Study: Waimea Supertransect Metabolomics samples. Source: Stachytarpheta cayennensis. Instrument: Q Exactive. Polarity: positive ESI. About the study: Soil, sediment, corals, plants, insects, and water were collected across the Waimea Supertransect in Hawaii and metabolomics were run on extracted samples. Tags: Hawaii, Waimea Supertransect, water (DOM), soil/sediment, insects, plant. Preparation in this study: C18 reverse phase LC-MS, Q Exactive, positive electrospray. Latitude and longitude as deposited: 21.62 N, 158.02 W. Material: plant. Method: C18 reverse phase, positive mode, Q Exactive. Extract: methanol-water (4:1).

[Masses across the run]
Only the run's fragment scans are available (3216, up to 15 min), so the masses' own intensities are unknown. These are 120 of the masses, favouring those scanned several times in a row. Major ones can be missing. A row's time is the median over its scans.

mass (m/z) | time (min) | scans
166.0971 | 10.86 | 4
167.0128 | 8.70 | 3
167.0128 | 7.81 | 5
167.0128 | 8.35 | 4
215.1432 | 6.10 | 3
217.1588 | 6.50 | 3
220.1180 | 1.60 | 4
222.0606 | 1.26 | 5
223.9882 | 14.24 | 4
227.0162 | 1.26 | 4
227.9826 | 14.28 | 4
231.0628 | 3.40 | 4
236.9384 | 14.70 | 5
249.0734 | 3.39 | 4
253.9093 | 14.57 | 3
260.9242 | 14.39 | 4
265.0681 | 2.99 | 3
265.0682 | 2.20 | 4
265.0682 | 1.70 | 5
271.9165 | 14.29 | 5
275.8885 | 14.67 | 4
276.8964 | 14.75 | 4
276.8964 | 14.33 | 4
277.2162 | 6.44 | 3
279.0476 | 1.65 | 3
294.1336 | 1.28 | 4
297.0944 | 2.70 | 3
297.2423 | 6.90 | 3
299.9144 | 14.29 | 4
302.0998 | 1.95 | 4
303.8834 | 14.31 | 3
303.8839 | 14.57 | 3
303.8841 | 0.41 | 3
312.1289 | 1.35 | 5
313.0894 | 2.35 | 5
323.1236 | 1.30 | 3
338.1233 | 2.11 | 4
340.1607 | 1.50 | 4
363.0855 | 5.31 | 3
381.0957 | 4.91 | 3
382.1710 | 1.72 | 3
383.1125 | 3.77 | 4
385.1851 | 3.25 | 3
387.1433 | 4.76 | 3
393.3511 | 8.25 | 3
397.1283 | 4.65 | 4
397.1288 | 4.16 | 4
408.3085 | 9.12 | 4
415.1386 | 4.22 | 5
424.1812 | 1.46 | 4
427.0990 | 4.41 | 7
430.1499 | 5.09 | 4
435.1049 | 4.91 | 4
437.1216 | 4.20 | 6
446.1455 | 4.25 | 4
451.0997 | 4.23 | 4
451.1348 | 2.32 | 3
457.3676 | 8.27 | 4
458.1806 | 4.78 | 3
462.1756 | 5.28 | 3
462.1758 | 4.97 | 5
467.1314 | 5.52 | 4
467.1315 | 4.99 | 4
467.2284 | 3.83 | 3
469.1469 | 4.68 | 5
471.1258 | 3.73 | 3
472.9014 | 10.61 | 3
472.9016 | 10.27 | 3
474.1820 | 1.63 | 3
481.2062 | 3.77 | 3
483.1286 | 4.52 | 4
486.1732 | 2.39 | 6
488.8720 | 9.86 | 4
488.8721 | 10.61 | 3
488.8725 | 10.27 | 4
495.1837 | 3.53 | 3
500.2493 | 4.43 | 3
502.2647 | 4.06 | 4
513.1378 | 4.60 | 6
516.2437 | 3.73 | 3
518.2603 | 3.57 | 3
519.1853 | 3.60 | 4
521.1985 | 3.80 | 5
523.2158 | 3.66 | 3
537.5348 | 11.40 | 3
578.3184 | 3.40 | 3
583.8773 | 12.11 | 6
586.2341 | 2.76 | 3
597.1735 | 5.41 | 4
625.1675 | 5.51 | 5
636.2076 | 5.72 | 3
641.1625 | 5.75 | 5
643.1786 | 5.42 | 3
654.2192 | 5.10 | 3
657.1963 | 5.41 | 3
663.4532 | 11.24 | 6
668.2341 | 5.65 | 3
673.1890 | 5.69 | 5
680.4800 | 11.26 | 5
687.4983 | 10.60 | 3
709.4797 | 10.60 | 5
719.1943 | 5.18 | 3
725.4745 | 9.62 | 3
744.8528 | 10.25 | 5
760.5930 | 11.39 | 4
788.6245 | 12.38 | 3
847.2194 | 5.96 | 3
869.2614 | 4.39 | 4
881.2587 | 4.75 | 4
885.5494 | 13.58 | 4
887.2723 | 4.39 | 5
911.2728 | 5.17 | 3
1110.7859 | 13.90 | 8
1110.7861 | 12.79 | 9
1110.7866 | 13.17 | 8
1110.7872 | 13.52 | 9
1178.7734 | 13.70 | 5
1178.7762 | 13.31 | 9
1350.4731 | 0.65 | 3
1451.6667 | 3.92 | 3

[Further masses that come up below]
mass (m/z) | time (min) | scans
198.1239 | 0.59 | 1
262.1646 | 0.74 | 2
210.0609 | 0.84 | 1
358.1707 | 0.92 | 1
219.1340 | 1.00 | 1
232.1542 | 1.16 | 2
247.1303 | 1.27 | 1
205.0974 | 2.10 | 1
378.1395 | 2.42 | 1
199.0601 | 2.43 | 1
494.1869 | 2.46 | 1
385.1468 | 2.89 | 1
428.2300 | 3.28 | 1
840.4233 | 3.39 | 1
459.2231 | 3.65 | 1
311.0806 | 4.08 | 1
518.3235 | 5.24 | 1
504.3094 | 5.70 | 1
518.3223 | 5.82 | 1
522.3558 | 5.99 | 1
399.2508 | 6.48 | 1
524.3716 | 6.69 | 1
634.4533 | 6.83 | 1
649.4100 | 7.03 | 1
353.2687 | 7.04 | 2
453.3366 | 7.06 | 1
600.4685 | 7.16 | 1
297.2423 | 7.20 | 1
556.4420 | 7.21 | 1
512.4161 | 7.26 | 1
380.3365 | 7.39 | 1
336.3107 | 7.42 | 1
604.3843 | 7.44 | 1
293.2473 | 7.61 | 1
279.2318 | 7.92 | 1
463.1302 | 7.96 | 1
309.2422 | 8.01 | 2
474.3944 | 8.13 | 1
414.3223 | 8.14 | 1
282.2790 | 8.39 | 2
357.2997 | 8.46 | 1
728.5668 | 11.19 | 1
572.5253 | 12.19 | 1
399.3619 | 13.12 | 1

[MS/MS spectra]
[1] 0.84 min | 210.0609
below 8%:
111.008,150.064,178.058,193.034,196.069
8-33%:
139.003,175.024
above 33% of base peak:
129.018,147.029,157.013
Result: C6H8O7, seen as [M+NH4]+. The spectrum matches Citric acid, O=C(O)CC(O)(CC(=O)O)C(=O)O (MSI level 2). (Organic acids and derivatives / Carboxylic acids and derivatives)

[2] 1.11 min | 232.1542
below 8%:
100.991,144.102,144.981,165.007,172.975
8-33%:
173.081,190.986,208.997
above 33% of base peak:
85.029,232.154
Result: Lipid: CAR 4:0 (C11H21NO4, [M+H]+). The spectrum gives chain length, not branching or attachment site.

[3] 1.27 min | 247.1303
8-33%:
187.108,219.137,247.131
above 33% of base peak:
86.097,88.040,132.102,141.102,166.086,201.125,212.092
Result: Losses from the precursor: CH2O2 to 201.125. [M+H]+ of C10H18N2O5; a weak lead is aspartylleucine, CC(C)CC(NC(=O)C(N)CC(=O)O)C(=O)O or something close to it. Estimated probability 0.65. Likely class: Carboxylic acids and derivatives.

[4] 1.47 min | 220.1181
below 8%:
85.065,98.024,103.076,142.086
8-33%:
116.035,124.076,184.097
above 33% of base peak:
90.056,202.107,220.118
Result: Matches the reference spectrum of pantothenic acid. Formula C9H17NO5, ion [M+H]+, structure CC(C)(CO)C(O)C(=O)NCCC(=O)O. Class: Organooxygen compounds.

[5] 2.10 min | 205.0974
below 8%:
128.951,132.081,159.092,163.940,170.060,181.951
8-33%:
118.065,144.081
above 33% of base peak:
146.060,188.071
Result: [M+H]+, C11H12N2O2, NC(Cc1c[nH]c2ccccc12)C(=O)O, Tryptophan [level 2] Alternative with the same formula: O=C(O)CNCc1c[nH]c2ccccc12. Class: Indoles and derivatives.

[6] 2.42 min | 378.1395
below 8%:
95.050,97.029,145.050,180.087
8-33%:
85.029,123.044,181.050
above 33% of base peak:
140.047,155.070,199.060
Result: Glucosyringic acid, COc1cc(C(=O)O)cc(OC)c1OC1OC(CO)C(O)C(O)C1O or a close isomer (C15H20O10, [M+NH4]+). Estimated probability 0.94. Likely class: Tannins.
Ranked candidates for C15H20O10 [M+NH4]+:
Glucosyringic acid, COc1cc(C(=O)O)cc(OC)c1OC1OC(CO)C(O)C(O)C1O, p=0.40
Benzoic acid + 1O, 2MeO, O-Hex, COc1cc(C(=O)OC2OC(CO)C(O)C(O)C2O)cc(OC)c1O, p=0.12
other, p=0.48

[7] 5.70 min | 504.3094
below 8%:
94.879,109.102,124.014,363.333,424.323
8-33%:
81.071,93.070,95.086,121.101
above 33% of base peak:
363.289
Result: LPE 20:3, C25H46NO7P, [M+H]+; lysophosphatidylethanolamine by its class-specific fragments. Double-bond position and branching are not determined.

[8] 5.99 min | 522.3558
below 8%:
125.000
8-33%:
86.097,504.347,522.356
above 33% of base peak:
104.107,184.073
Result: LPC 18:1, C26H52NO7P, [M+H]+; lysophosphatidylcholine by its class-specific fragments. The chain is known only by its carbons and double bonds.

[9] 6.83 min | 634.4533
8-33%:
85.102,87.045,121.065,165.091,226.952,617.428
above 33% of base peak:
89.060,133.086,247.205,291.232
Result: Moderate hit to Nonoxynol-9, O(CCOCCOCCOCCOCCOCCOCCO)CCOCCOc1ccc(CCCCCCCCC)cc1; C33H60O10 as [M+NH4]+. The formula is firmer than the structure. Class: Benzenoids > Phenol ethers.

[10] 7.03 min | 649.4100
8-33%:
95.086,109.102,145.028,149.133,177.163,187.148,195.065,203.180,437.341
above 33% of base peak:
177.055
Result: [M+H]+ of C40H56O7; a weak lead is COc1cc(C=CC(=O)OC2C(O)CC3(C)C(CCC4(C)C3CC=C3C5C(C)C(C)CCC5(C(=O)O)CCC34C)C2(C)C)ccc1O or something close to it. Estimated probability 0.51. Likely class: Prenol lipids.
Ranked candidates for C40H56O7 [M+H]+:
COc1cc(C=CC(=O)OC2C(O)CC3(C)C(CCC4(C)C3CC=C3C5C(C)C(C)CCC5(C(=O)O)CCC34C)C2(C)C)ccc1O, p=0.05
COc1cc(C=CC(=O)OCC23CCC4(C(=O)O)CCC(C)C(C)C4C2=CCC2C4(C)CCC(O)C(C)(C)C4CCC23C)ccc1O, p=0.05
Eucalyptolic acid, COc1cc(C=CC(=O)OC2C(O)CC3(C)C(CCC4(C)C3CC=C3C5CC(C)(C)CCC5(C(=O)O)CCC34C)C2(C)C)ccc1O, p=0.04
COc1cc(C=CC(=O)OCC23CCC4(C(=O)O)CCC(C)(C)CC4C2=CCC2C4(C)CCC(O)C(C)(C)C4CCC23C)ccc1O, p=0.04
other, p=0.82

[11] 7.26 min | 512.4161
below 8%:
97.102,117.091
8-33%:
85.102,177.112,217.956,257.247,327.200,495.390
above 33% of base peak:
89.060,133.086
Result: Losses from the precursor: NH3 to 495.390. Likely Dodecylheptaglycol, CCCCCCCCCCCCOCCOCCOCCOCCOCCOCCOCCO or a close isomer (C26H54O8, [M+NH4]+). Estimated probability 0.70.

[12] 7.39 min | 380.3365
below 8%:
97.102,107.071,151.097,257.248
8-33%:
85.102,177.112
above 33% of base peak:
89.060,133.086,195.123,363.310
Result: Losses from the precursor: NH3 to 363.310. Likely 3,6,9,12-Tetraoxatetracosan-1-ol, CCCCCCCCCCCCOCCOCCOCCOCCO or a close isomer (C20H42O5, [M+NH4]+). Estimated probability 0.83. Likely class: Organooxygen compounds.

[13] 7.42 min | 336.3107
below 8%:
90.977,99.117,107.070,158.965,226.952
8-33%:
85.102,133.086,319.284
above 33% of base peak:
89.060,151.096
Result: Likely Triethylene Glycol Monododecyl Ether, CCCCCCCCCCCCOCCOCCOCCO or a close isomer (C18H38O4, [M+NH4]+). Estimated probability 0.72.

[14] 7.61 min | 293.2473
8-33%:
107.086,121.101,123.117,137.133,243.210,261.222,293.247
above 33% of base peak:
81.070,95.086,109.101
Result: Losses from the precursor: CH4O to 261.222. A weak lead: FA 18:3 methyl ester, C19H32O2, [M+H]+. Estimated probability 0.54.

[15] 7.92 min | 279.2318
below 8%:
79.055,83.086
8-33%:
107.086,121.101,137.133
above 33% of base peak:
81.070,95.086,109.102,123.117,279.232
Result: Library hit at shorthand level: FA 18:3 | C18H30O2 | [M+H]+. Double-bond position and branching are not determined. Compound class: fatty acid.

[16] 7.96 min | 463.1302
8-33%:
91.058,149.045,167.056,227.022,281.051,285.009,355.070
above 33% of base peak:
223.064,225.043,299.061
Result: [M+H-2H2O]+ of C23H25F3N2O5S; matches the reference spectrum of CC1CN(c2ccc(OC(F)(F)F)cc2)CC(C)N1S(=O)(=O)c1cccc2c1CC(C(=O)O)C2.

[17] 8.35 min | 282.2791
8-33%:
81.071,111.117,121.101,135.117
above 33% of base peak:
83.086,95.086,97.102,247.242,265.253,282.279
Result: Losses from the precursor: NH3 to 265.253, H2O + NH3 to 247.242. A weak lead: FA 18:1 amide, C18H35NO, [M+H]+. Estimated probability 0.52.

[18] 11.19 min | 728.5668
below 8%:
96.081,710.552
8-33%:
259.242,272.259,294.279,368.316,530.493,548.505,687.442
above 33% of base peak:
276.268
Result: [M+H]+ of HexCer 35:2;O3, C41H77NO9. Estimated probability 0.92.

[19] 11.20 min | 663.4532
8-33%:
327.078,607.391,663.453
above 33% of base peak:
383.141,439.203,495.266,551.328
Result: Tris(2,4-di-tert-butylphenyl)phosphate, C42H63O4P, [M+H]+, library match (level 2). SMILES CC(C)(C)c1ccc(OP(=O)(Oc2ccc(C(C)(C)C)cc2C(C)(C)C)Oc2ccc(C(C)(C)C)cc2C(C)(C)C)c(C(C)(C)C)c1. Class: Organic acids and derivatives / Organic phosphoric acids and derivatives.

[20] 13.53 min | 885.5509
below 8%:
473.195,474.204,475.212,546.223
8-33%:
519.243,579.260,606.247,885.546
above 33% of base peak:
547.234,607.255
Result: [M+H]+ of C55H72N4O6; a weak lead is Pheophytin-b, C=Cc1c(C)c2cc3nc(c4c5[nH]c(cc6nc(cc1[nH]2)C(C=O)=C6CC)c(C)c5C(=O)C4C(=O)OC)C(CCC(=O)OCC=C(C)CCCC(C)CCCC(C)CCCC(C)C)C3C or something close to it. Estimated probability 0.51. Likely class: Tetrapyrroles and derivatives.
Ranked candidates for C55H72N4O6 [M+H]+:
Pheophytin-b, C=Cc1c(C)c2cc3nc(c4c5[nH]c(cc6nc(cc1[nH]2)C(C=O)=C6CC)c(C)c5C(=O)C4C(=O)OC)C(CCC(=O)OCC=C(C)CCCC(C)CCCC(C)CCCC(C)C)C3C, p=0.49
other, p=0.51

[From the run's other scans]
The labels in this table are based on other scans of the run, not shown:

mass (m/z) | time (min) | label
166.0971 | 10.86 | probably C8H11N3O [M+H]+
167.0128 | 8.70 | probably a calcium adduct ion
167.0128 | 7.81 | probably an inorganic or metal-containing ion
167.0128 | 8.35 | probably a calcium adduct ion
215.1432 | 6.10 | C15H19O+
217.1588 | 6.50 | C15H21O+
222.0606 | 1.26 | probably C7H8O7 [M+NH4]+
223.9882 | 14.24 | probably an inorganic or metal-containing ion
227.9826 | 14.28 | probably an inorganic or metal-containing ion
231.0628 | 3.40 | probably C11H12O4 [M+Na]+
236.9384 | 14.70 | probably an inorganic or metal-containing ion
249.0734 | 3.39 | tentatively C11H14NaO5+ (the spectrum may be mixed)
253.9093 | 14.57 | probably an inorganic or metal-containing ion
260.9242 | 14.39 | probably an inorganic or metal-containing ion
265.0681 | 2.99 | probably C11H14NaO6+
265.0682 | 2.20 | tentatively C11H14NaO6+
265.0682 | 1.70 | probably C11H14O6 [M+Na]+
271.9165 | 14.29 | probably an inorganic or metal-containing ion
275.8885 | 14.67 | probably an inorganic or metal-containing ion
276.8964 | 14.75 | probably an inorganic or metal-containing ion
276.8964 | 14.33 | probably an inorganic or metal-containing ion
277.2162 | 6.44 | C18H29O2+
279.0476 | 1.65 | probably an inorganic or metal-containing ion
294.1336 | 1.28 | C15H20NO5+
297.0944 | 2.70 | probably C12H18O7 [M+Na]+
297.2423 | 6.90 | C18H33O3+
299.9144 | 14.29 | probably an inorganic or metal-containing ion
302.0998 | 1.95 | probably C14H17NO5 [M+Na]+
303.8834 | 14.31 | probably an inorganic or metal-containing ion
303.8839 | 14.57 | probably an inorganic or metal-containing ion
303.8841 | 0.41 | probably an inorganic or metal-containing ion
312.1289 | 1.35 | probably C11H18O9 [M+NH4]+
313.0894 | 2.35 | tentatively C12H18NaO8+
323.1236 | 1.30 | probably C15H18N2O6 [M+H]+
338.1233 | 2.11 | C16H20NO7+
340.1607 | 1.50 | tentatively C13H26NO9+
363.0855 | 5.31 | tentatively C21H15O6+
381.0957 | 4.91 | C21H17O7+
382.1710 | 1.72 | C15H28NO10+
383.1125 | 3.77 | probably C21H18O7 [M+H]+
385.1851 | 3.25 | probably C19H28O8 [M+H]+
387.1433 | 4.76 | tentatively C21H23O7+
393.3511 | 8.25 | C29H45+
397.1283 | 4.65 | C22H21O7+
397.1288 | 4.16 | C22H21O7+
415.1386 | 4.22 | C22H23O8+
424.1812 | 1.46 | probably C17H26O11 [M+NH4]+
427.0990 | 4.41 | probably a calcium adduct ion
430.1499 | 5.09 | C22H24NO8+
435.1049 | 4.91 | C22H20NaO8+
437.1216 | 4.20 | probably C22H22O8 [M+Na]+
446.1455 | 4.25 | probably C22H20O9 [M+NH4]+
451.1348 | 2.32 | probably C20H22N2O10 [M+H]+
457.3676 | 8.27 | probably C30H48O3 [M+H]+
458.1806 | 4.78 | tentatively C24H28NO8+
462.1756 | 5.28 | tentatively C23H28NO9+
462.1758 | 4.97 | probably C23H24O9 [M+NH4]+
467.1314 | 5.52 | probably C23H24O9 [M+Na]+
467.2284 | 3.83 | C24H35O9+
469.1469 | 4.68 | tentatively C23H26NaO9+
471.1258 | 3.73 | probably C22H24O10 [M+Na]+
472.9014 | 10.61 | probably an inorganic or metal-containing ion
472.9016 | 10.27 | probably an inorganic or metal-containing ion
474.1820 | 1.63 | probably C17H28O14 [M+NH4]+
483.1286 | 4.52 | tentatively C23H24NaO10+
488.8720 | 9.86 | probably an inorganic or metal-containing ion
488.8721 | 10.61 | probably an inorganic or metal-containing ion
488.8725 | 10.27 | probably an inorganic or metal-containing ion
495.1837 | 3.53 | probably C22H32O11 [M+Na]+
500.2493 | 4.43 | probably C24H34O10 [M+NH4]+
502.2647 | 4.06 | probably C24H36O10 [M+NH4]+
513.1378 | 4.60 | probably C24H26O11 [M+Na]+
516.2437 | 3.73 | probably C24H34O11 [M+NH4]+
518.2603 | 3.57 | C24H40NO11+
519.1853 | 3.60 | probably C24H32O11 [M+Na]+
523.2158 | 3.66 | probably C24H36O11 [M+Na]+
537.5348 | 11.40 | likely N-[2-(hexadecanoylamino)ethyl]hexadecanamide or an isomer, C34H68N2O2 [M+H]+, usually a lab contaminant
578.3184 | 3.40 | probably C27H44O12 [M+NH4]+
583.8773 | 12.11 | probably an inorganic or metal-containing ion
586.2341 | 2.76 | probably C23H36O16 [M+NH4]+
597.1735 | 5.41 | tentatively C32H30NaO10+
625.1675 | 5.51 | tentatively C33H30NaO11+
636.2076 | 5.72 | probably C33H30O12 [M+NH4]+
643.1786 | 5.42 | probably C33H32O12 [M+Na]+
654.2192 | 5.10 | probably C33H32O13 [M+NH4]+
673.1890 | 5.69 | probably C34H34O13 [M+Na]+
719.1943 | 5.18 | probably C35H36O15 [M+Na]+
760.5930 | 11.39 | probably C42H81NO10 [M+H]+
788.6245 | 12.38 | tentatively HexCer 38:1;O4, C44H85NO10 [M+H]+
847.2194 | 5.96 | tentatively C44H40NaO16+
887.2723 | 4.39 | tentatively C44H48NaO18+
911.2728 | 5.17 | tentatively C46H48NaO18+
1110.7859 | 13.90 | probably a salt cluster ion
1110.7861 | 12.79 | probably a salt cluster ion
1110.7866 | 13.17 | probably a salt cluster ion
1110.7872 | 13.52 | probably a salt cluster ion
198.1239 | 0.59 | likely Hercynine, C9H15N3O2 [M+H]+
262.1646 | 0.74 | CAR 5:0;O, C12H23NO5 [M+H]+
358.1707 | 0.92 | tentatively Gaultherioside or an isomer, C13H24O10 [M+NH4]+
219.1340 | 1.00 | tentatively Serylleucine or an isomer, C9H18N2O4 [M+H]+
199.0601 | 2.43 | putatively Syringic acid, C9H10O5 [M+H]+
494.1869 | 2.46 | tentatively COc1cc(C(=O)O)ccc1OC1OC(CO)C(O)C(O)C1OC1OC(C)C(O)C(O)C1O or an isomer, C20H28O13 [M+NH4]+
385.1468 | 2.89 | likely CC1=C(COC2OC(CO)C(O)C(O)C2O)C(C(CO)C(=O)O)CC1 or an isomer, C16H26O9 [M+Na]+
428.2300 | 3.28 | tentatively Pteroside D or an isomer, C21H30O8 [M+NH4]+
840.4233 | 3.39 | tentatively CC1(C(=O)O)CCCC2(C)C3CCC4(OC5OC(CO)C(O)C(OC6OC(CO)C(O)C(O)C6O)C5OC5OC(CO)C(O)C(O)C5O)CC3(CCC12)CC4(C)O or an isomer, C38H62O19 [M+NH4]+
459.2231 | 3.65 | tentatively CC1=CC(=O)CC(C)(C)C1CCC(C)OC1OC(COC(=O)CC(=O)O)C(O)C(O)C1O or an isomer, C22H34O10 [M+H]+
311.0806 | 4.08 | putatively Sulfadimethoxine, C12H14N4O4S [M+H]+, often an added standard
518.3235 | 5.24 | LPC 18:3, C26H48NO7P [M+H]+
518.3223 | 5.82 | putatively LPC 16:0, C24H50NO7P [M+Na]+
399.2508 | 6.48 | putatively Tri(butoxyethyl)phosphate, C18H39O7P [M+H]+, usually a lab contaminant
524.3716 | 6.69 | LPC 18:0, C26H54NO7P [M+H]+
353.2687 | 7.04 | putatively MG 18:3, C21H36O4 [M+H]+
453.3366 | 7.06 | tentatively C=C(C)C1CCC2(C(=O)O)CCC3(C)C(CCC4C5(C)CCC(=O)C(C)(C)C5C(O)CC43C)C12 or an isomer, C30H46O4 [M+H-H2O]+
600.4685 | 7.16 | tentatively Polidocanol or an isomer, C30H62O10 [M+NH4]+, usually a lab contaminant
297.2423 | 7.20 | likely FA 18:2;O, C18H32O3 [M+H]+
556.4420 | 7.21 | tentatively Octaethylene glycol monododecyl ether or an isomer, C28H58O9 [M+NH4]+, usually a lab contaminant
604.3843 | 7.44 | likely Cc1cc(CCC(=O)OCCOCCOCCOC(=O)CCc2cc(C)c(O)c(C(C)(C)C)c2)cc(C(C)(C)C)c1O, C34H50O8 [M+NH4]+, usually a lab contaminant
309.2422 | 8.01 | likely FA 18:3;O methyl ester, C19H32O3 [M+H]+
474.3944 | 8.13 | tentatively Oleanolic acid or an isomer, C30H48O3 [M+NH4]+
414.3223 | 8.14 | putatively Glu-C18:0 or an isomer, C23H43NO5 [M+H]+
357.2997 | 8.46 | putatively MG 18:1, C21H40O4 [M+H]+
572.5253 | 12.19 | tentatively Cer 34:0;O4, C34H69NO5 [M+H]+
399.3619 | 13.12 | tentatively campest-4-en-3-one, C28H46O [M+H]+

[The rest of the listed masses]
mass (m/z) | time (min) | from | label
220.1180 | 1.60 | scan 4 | putatively pantothenic acid, C9H17NO5 [M+H]+
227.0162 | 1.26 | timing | probably [M+Na]+ of the molecule that gives 222.0606 (C7H8O7)
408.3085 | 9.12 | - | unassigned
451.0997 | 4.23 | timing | probably [M+Na]+ of the molecule that gives 446.1455 (C22H20O9)
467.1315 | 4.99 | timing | probably [M+Na]+ of the molecule that gives 462.1758 (C23H24O9)
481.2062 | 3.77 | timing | probably [M+H-H2O]+ of the molecule that gives 516.2437 (C24H34O11)
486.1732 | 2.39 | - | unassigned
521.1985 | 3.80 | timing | probably [M+Na]+ of the molecule that gives 516.2437 (C24H34O11)
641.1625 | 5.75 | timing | probably [M+Na]+ of the molecule that gives 636.2076 (C33H30O12)
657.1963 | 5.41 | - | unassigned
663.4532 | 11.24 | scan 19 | putatively Tris(2,4-di-tert-butylphenyl)phosphate, C42H63O4P [M+H]+, usually a lab contaminant
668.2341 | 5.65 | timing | probably [M+NH4]+ of the molecule that gives 673.1890 (C34H34O13)
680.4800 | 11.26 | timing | probably [M+NH4]+ of the molecule that gives 663.4532 (putatively Tris(2,4-di-tert-butylphenyl)phosphate), usually a lab contaminant
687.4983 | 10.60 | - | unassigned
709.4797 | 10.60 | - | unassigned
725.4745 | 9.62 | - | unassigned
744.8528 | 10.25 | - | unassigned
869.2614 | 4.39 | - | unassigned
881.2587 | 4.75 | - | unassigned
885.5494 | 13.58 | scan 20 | tentatively Pheophytin-b or an isomer, C55H72N4O6 [M+H]+
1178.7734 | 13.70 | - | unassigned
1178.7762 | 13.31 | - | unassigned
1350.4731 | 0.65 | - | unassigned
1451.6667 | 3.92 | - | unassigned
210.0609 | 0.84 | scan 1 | putatively Citric acid, C6H8O7 [M+NH4]+
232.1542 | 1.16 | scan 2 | CAR 4:0, C11H21NO4 [M+H]+
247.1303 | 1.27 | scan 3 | tentatively aspartylleucine or an isomer, C10H18N2O5 [M+H]+
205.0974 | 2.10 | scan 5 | putatively Tryptophan or an isomer, C11H12N2O2 [M+H]+
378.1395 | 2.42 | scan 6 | Glucosyringic acid or an isomer, C15H20O10 [M+NH4]+
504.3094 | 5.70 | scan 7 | LPE 20:3, C25H46NO7P [M+H]+
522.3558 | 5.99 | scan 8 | LPC 18:1, C26H52NO7P [M+H]+
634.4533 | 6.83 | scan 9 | tentatively Nonoxynol-9 or an isomer, C33H60O10 [M+NH4]+, usually a lab contaminant
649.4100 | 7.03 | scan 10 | tentatively COc1cc(C=CC(=O)OC2C(O)CC3(C)C(CCC4(C)C3CC=C3C5C(C)C(C)CCC5(C(=O)O)CCC34C)C2(C)C)ccc1O or an isomer, C40H56O7 [M+H]+
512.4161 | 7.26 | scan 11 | likely Dodecylheptaglycol or an isomer, C26H54O8 [M+NH4]+, usually a lab contaminant
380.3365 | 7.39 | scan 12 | likely 3,6,9,12-Tetraoxatetracosan-1-ol or an isomer, C20H42O5 [M+NH4]+, usually a lab contaminant
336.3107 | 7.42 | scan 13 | likely Triethylene Glycol Monododecyl Ether or an isomer, C18H38O4 [M+NH4]+, usually a lab contaminant
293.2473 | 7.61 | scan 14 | tentatively FA 18:3 methyl ester, C19H32O2 [M+H]+
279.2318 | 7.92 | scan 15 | putatively FA 18:3, C18H30O2 [M+H]+
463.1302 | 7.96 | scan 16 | putatively CC1CN(c2ccc(OC(F)(F)F)cc2)CC(C)N1S(=O)(=O)c1cccc2c1CC(C(=O)O)C2, C23H25F3N2O5S [M+H-2H2O]+
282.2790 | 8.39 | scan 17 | tentatively FA 18:1 amide, C18H35NO [M+H]+, usually a lab contaminant
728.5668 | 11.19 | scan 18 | HexCer 35:2;O3, C41H77NO9 [M+H]+

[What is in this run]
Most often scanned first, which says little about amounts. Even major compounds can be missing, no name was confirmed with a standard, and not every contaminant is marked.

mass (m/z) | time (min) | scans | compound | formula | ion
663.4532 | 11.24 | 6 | putatively Tris(2,4-di-tert-butylphenyl)phosphate, usually a lab contaminant | C42H63O4P | [M+H]+
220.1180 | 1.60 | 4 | putatively pantothenic acid | C9H17NO5 | [M+H]+
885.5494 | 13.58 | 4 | tentatively Pheophytin-b or an isomer | C55H72N4O6 | [M+H]+
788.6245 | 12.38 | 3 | tentatively HexCer 38:1;O4 | C44H85NO10 | [M+H]+
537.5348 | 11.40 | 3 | likely N-[2-(hexadecanoylamino)ethyl]hexadecanamide or an isomer, usually a lab contaminant | C34H68N2O2 | [M+H]+
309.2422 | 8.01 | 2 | likely FA 18:3;O methyl ester | C19H32O3 | [M+H]+
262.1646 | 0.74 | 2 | CAR 5:0;O | C12H23NO5 | [M+H]+
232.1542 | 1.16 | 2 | CAR 4:0 | C11H21NO4 | [M+H]+
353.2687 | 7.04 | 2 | putatively MG 18:3 | C21H36O4 | [M+H]+
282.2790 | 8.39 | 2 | tentatively FA 18:1 amide, usually a lab contaminant | C18H35NO | [M+H]+
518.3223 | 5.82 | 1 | putatively LPC 16:0 | C24H50NO7P | [M+Na]+
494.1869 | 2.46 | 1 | tentatively COc1cc(C(=O)O)ccc1OC1OC(CO)C(O)C(O)C1OC1OC(C)C(O)C(O)C1O or an isomer | C20H28O13 | [M+NH4]+
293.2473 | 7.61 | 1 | tentatively FA 18:3 methyl ester | C19H32O2 | [M+H]+
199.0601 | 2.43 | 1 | putatively Syringic acid | C9H10O5 | [M+H]+
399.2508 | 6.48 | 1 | putatively Tri(butoxyethyl)phosphate, usually a lab contaminant | C18H39O7P | [M+H]+
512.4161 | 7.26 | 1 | likely Dodecylheptaglycol or an isomer, usually a lab contaminant | C26H54O8 | [M+NH4]+
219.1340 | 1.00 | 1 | tentatively Serylleucine or an isomer | C9H18N2O4 | [M+H]+
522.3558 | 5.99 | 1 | LPC 18:1 | C26H52NO7P | [M+H]+
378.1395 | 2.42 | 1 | Glucosyringic acid or an isomer | C15H20O10 | [M+NH4]+
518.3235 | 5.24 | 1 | LPC 18:3 | C26H48NO7P | [M+H]+
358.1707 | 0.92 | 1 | tentatively Gaultherioside or an isomer | C13H24O10 | [M+NH4]+
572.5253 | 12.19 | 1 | tentatively Cer 34:0;O4 | C34H69NO5 | [M+H]+
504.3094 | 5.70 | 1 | LPE 20:3 | C25H46NO7P | [M+H]+
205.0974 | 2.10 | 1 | putatively Tryptophan or an isomer | C11H12N2O2 | [M+H]+
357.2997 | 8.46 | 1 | putatively MG 18:1 | C21H40O4 | [M+H]+
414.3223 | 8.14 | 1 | putatively Glu-C18:0 or an isomer | C23H43NO5 | [M+H]+
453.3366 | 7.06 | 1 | tentatively C=C(C)C1CCC2(C(=O)O)CCC3(C)C(CCC4C5(C)CCC(=O)C(C)(C)C5C(O)CC43C)C12 or an isomer | C30H46O4 | [M+H-H2O]+
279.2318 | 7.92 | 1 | putatively FA 18:3 | C18H30O2 | [M+H]+
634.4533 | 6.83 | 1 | tentatively Nonoxynol-9 or an isomer, usually a lab contaminant | C33H60O10 | [M+NH4]+
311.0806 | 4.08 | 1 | putatively Sulfadimethoxine, often an added standard | C12H14N4O4S | [M+H]+
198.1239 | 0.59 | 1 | likely Hercynine | C9H15N3O2 | [M+H]+
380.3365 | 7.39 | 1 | likely 3,6,9,12-Tetraoxatetracosan-1-ol or an isomer, usually a lab contaminant | C20H42O5 | [M+NH4]+
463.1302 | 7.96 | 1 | putatively CC1CN(c2ccc(OC(F)(F)F)cc2)CC(C)N1S(=O)(=O)c1cccc2c1CC(C(=O)O)C2 | C23H25F3N2O5S | [M+H-2H2O]+
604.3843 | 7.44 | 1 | likely Cc1cc(CCC(=O)OCCOCCOCCOC(=O)CCc2cc(C)c(O)c(C(C)(C)C)c2)cc(C(C)(C)C)c1O, usually a lab contaminant | C34H50O8 | [M+NH4]+
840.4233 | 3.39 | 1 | tentatively CC1(C(=O)O)CCCC2(C)C3CCC4(OC5OC(CO)C(O)C(OC6OC(CO)C(O)C(O)C6O)C5OC5OC(CO)C(O)C(O)C5O)CC3(CCC12)CC4(C)O or an isomer | C38H62O19 | [M+NH4]+
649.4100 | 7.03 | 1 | tentatively COc1cc(C=CC(=O)OC2C(O)CC3(C)C(CCC4(C)C3CC=C3C5C(C)C(C)CCC5(C(=O)O)CCC34C)C2(C)C)ccc1O or an isomer | C40H56O7 | [M+H]+
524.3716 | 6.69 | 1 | LPC 18:0 | C26H54NO7P | [M+H]+
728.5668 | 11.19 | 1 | HexCer 35:2;O3 | C41H77NO9 | [M+H]+
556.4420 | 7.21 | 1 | tentatively Octaethylene glycol monododecyl ether or an isomer, usually a lab contaminant | C28H58O9 | [M+NH4]+
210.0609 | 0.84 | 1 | putatively Citric acid | C6H8O7 | [M+NH4]+
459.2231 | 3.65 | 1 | tentatively CC1=CC(=O)CC(C)(C)C1CCC(C)OC1OC(COC(=O)CC(=O)O)C(O)C(O)C1O or an isomer | C22H34O10 | [M+H]+
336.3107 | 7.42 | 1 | likely Triethylene Glycol Monododecyl Ether or an isomer, usually a lab contaminant | C18H38O4 | [M+NH4]+
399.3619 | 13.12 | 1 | tentatively campest-4-en-3-one | C28H46O | [M+H]+
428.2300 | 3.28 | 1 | tentatively Pteroside D or an isomer | C21H30O8 | [M+NH4]+
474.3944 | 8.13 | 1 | tentatively Oleanolic acid or an isomer | C30H48O3 | [M+NH4]+
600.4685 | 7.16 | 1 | tentatively Polidocanol or an isomer, usually a lab contaminant | C30H62O10 | [M+NH4]+
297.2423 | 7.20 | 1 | likely FA 18:2;O | C18H32O3 | [M+H]+
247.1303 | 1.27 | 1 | tentatively aspartylleucine or an isomer | C10H18N2O5 | [M+H]+
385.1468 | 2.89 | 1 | likely CC1=C(COC2OC(CO)C(O)C(O)C2O)C(C(CO)C(=O)O)CC1 or an isomer | C16H26O9 | [M+Na]+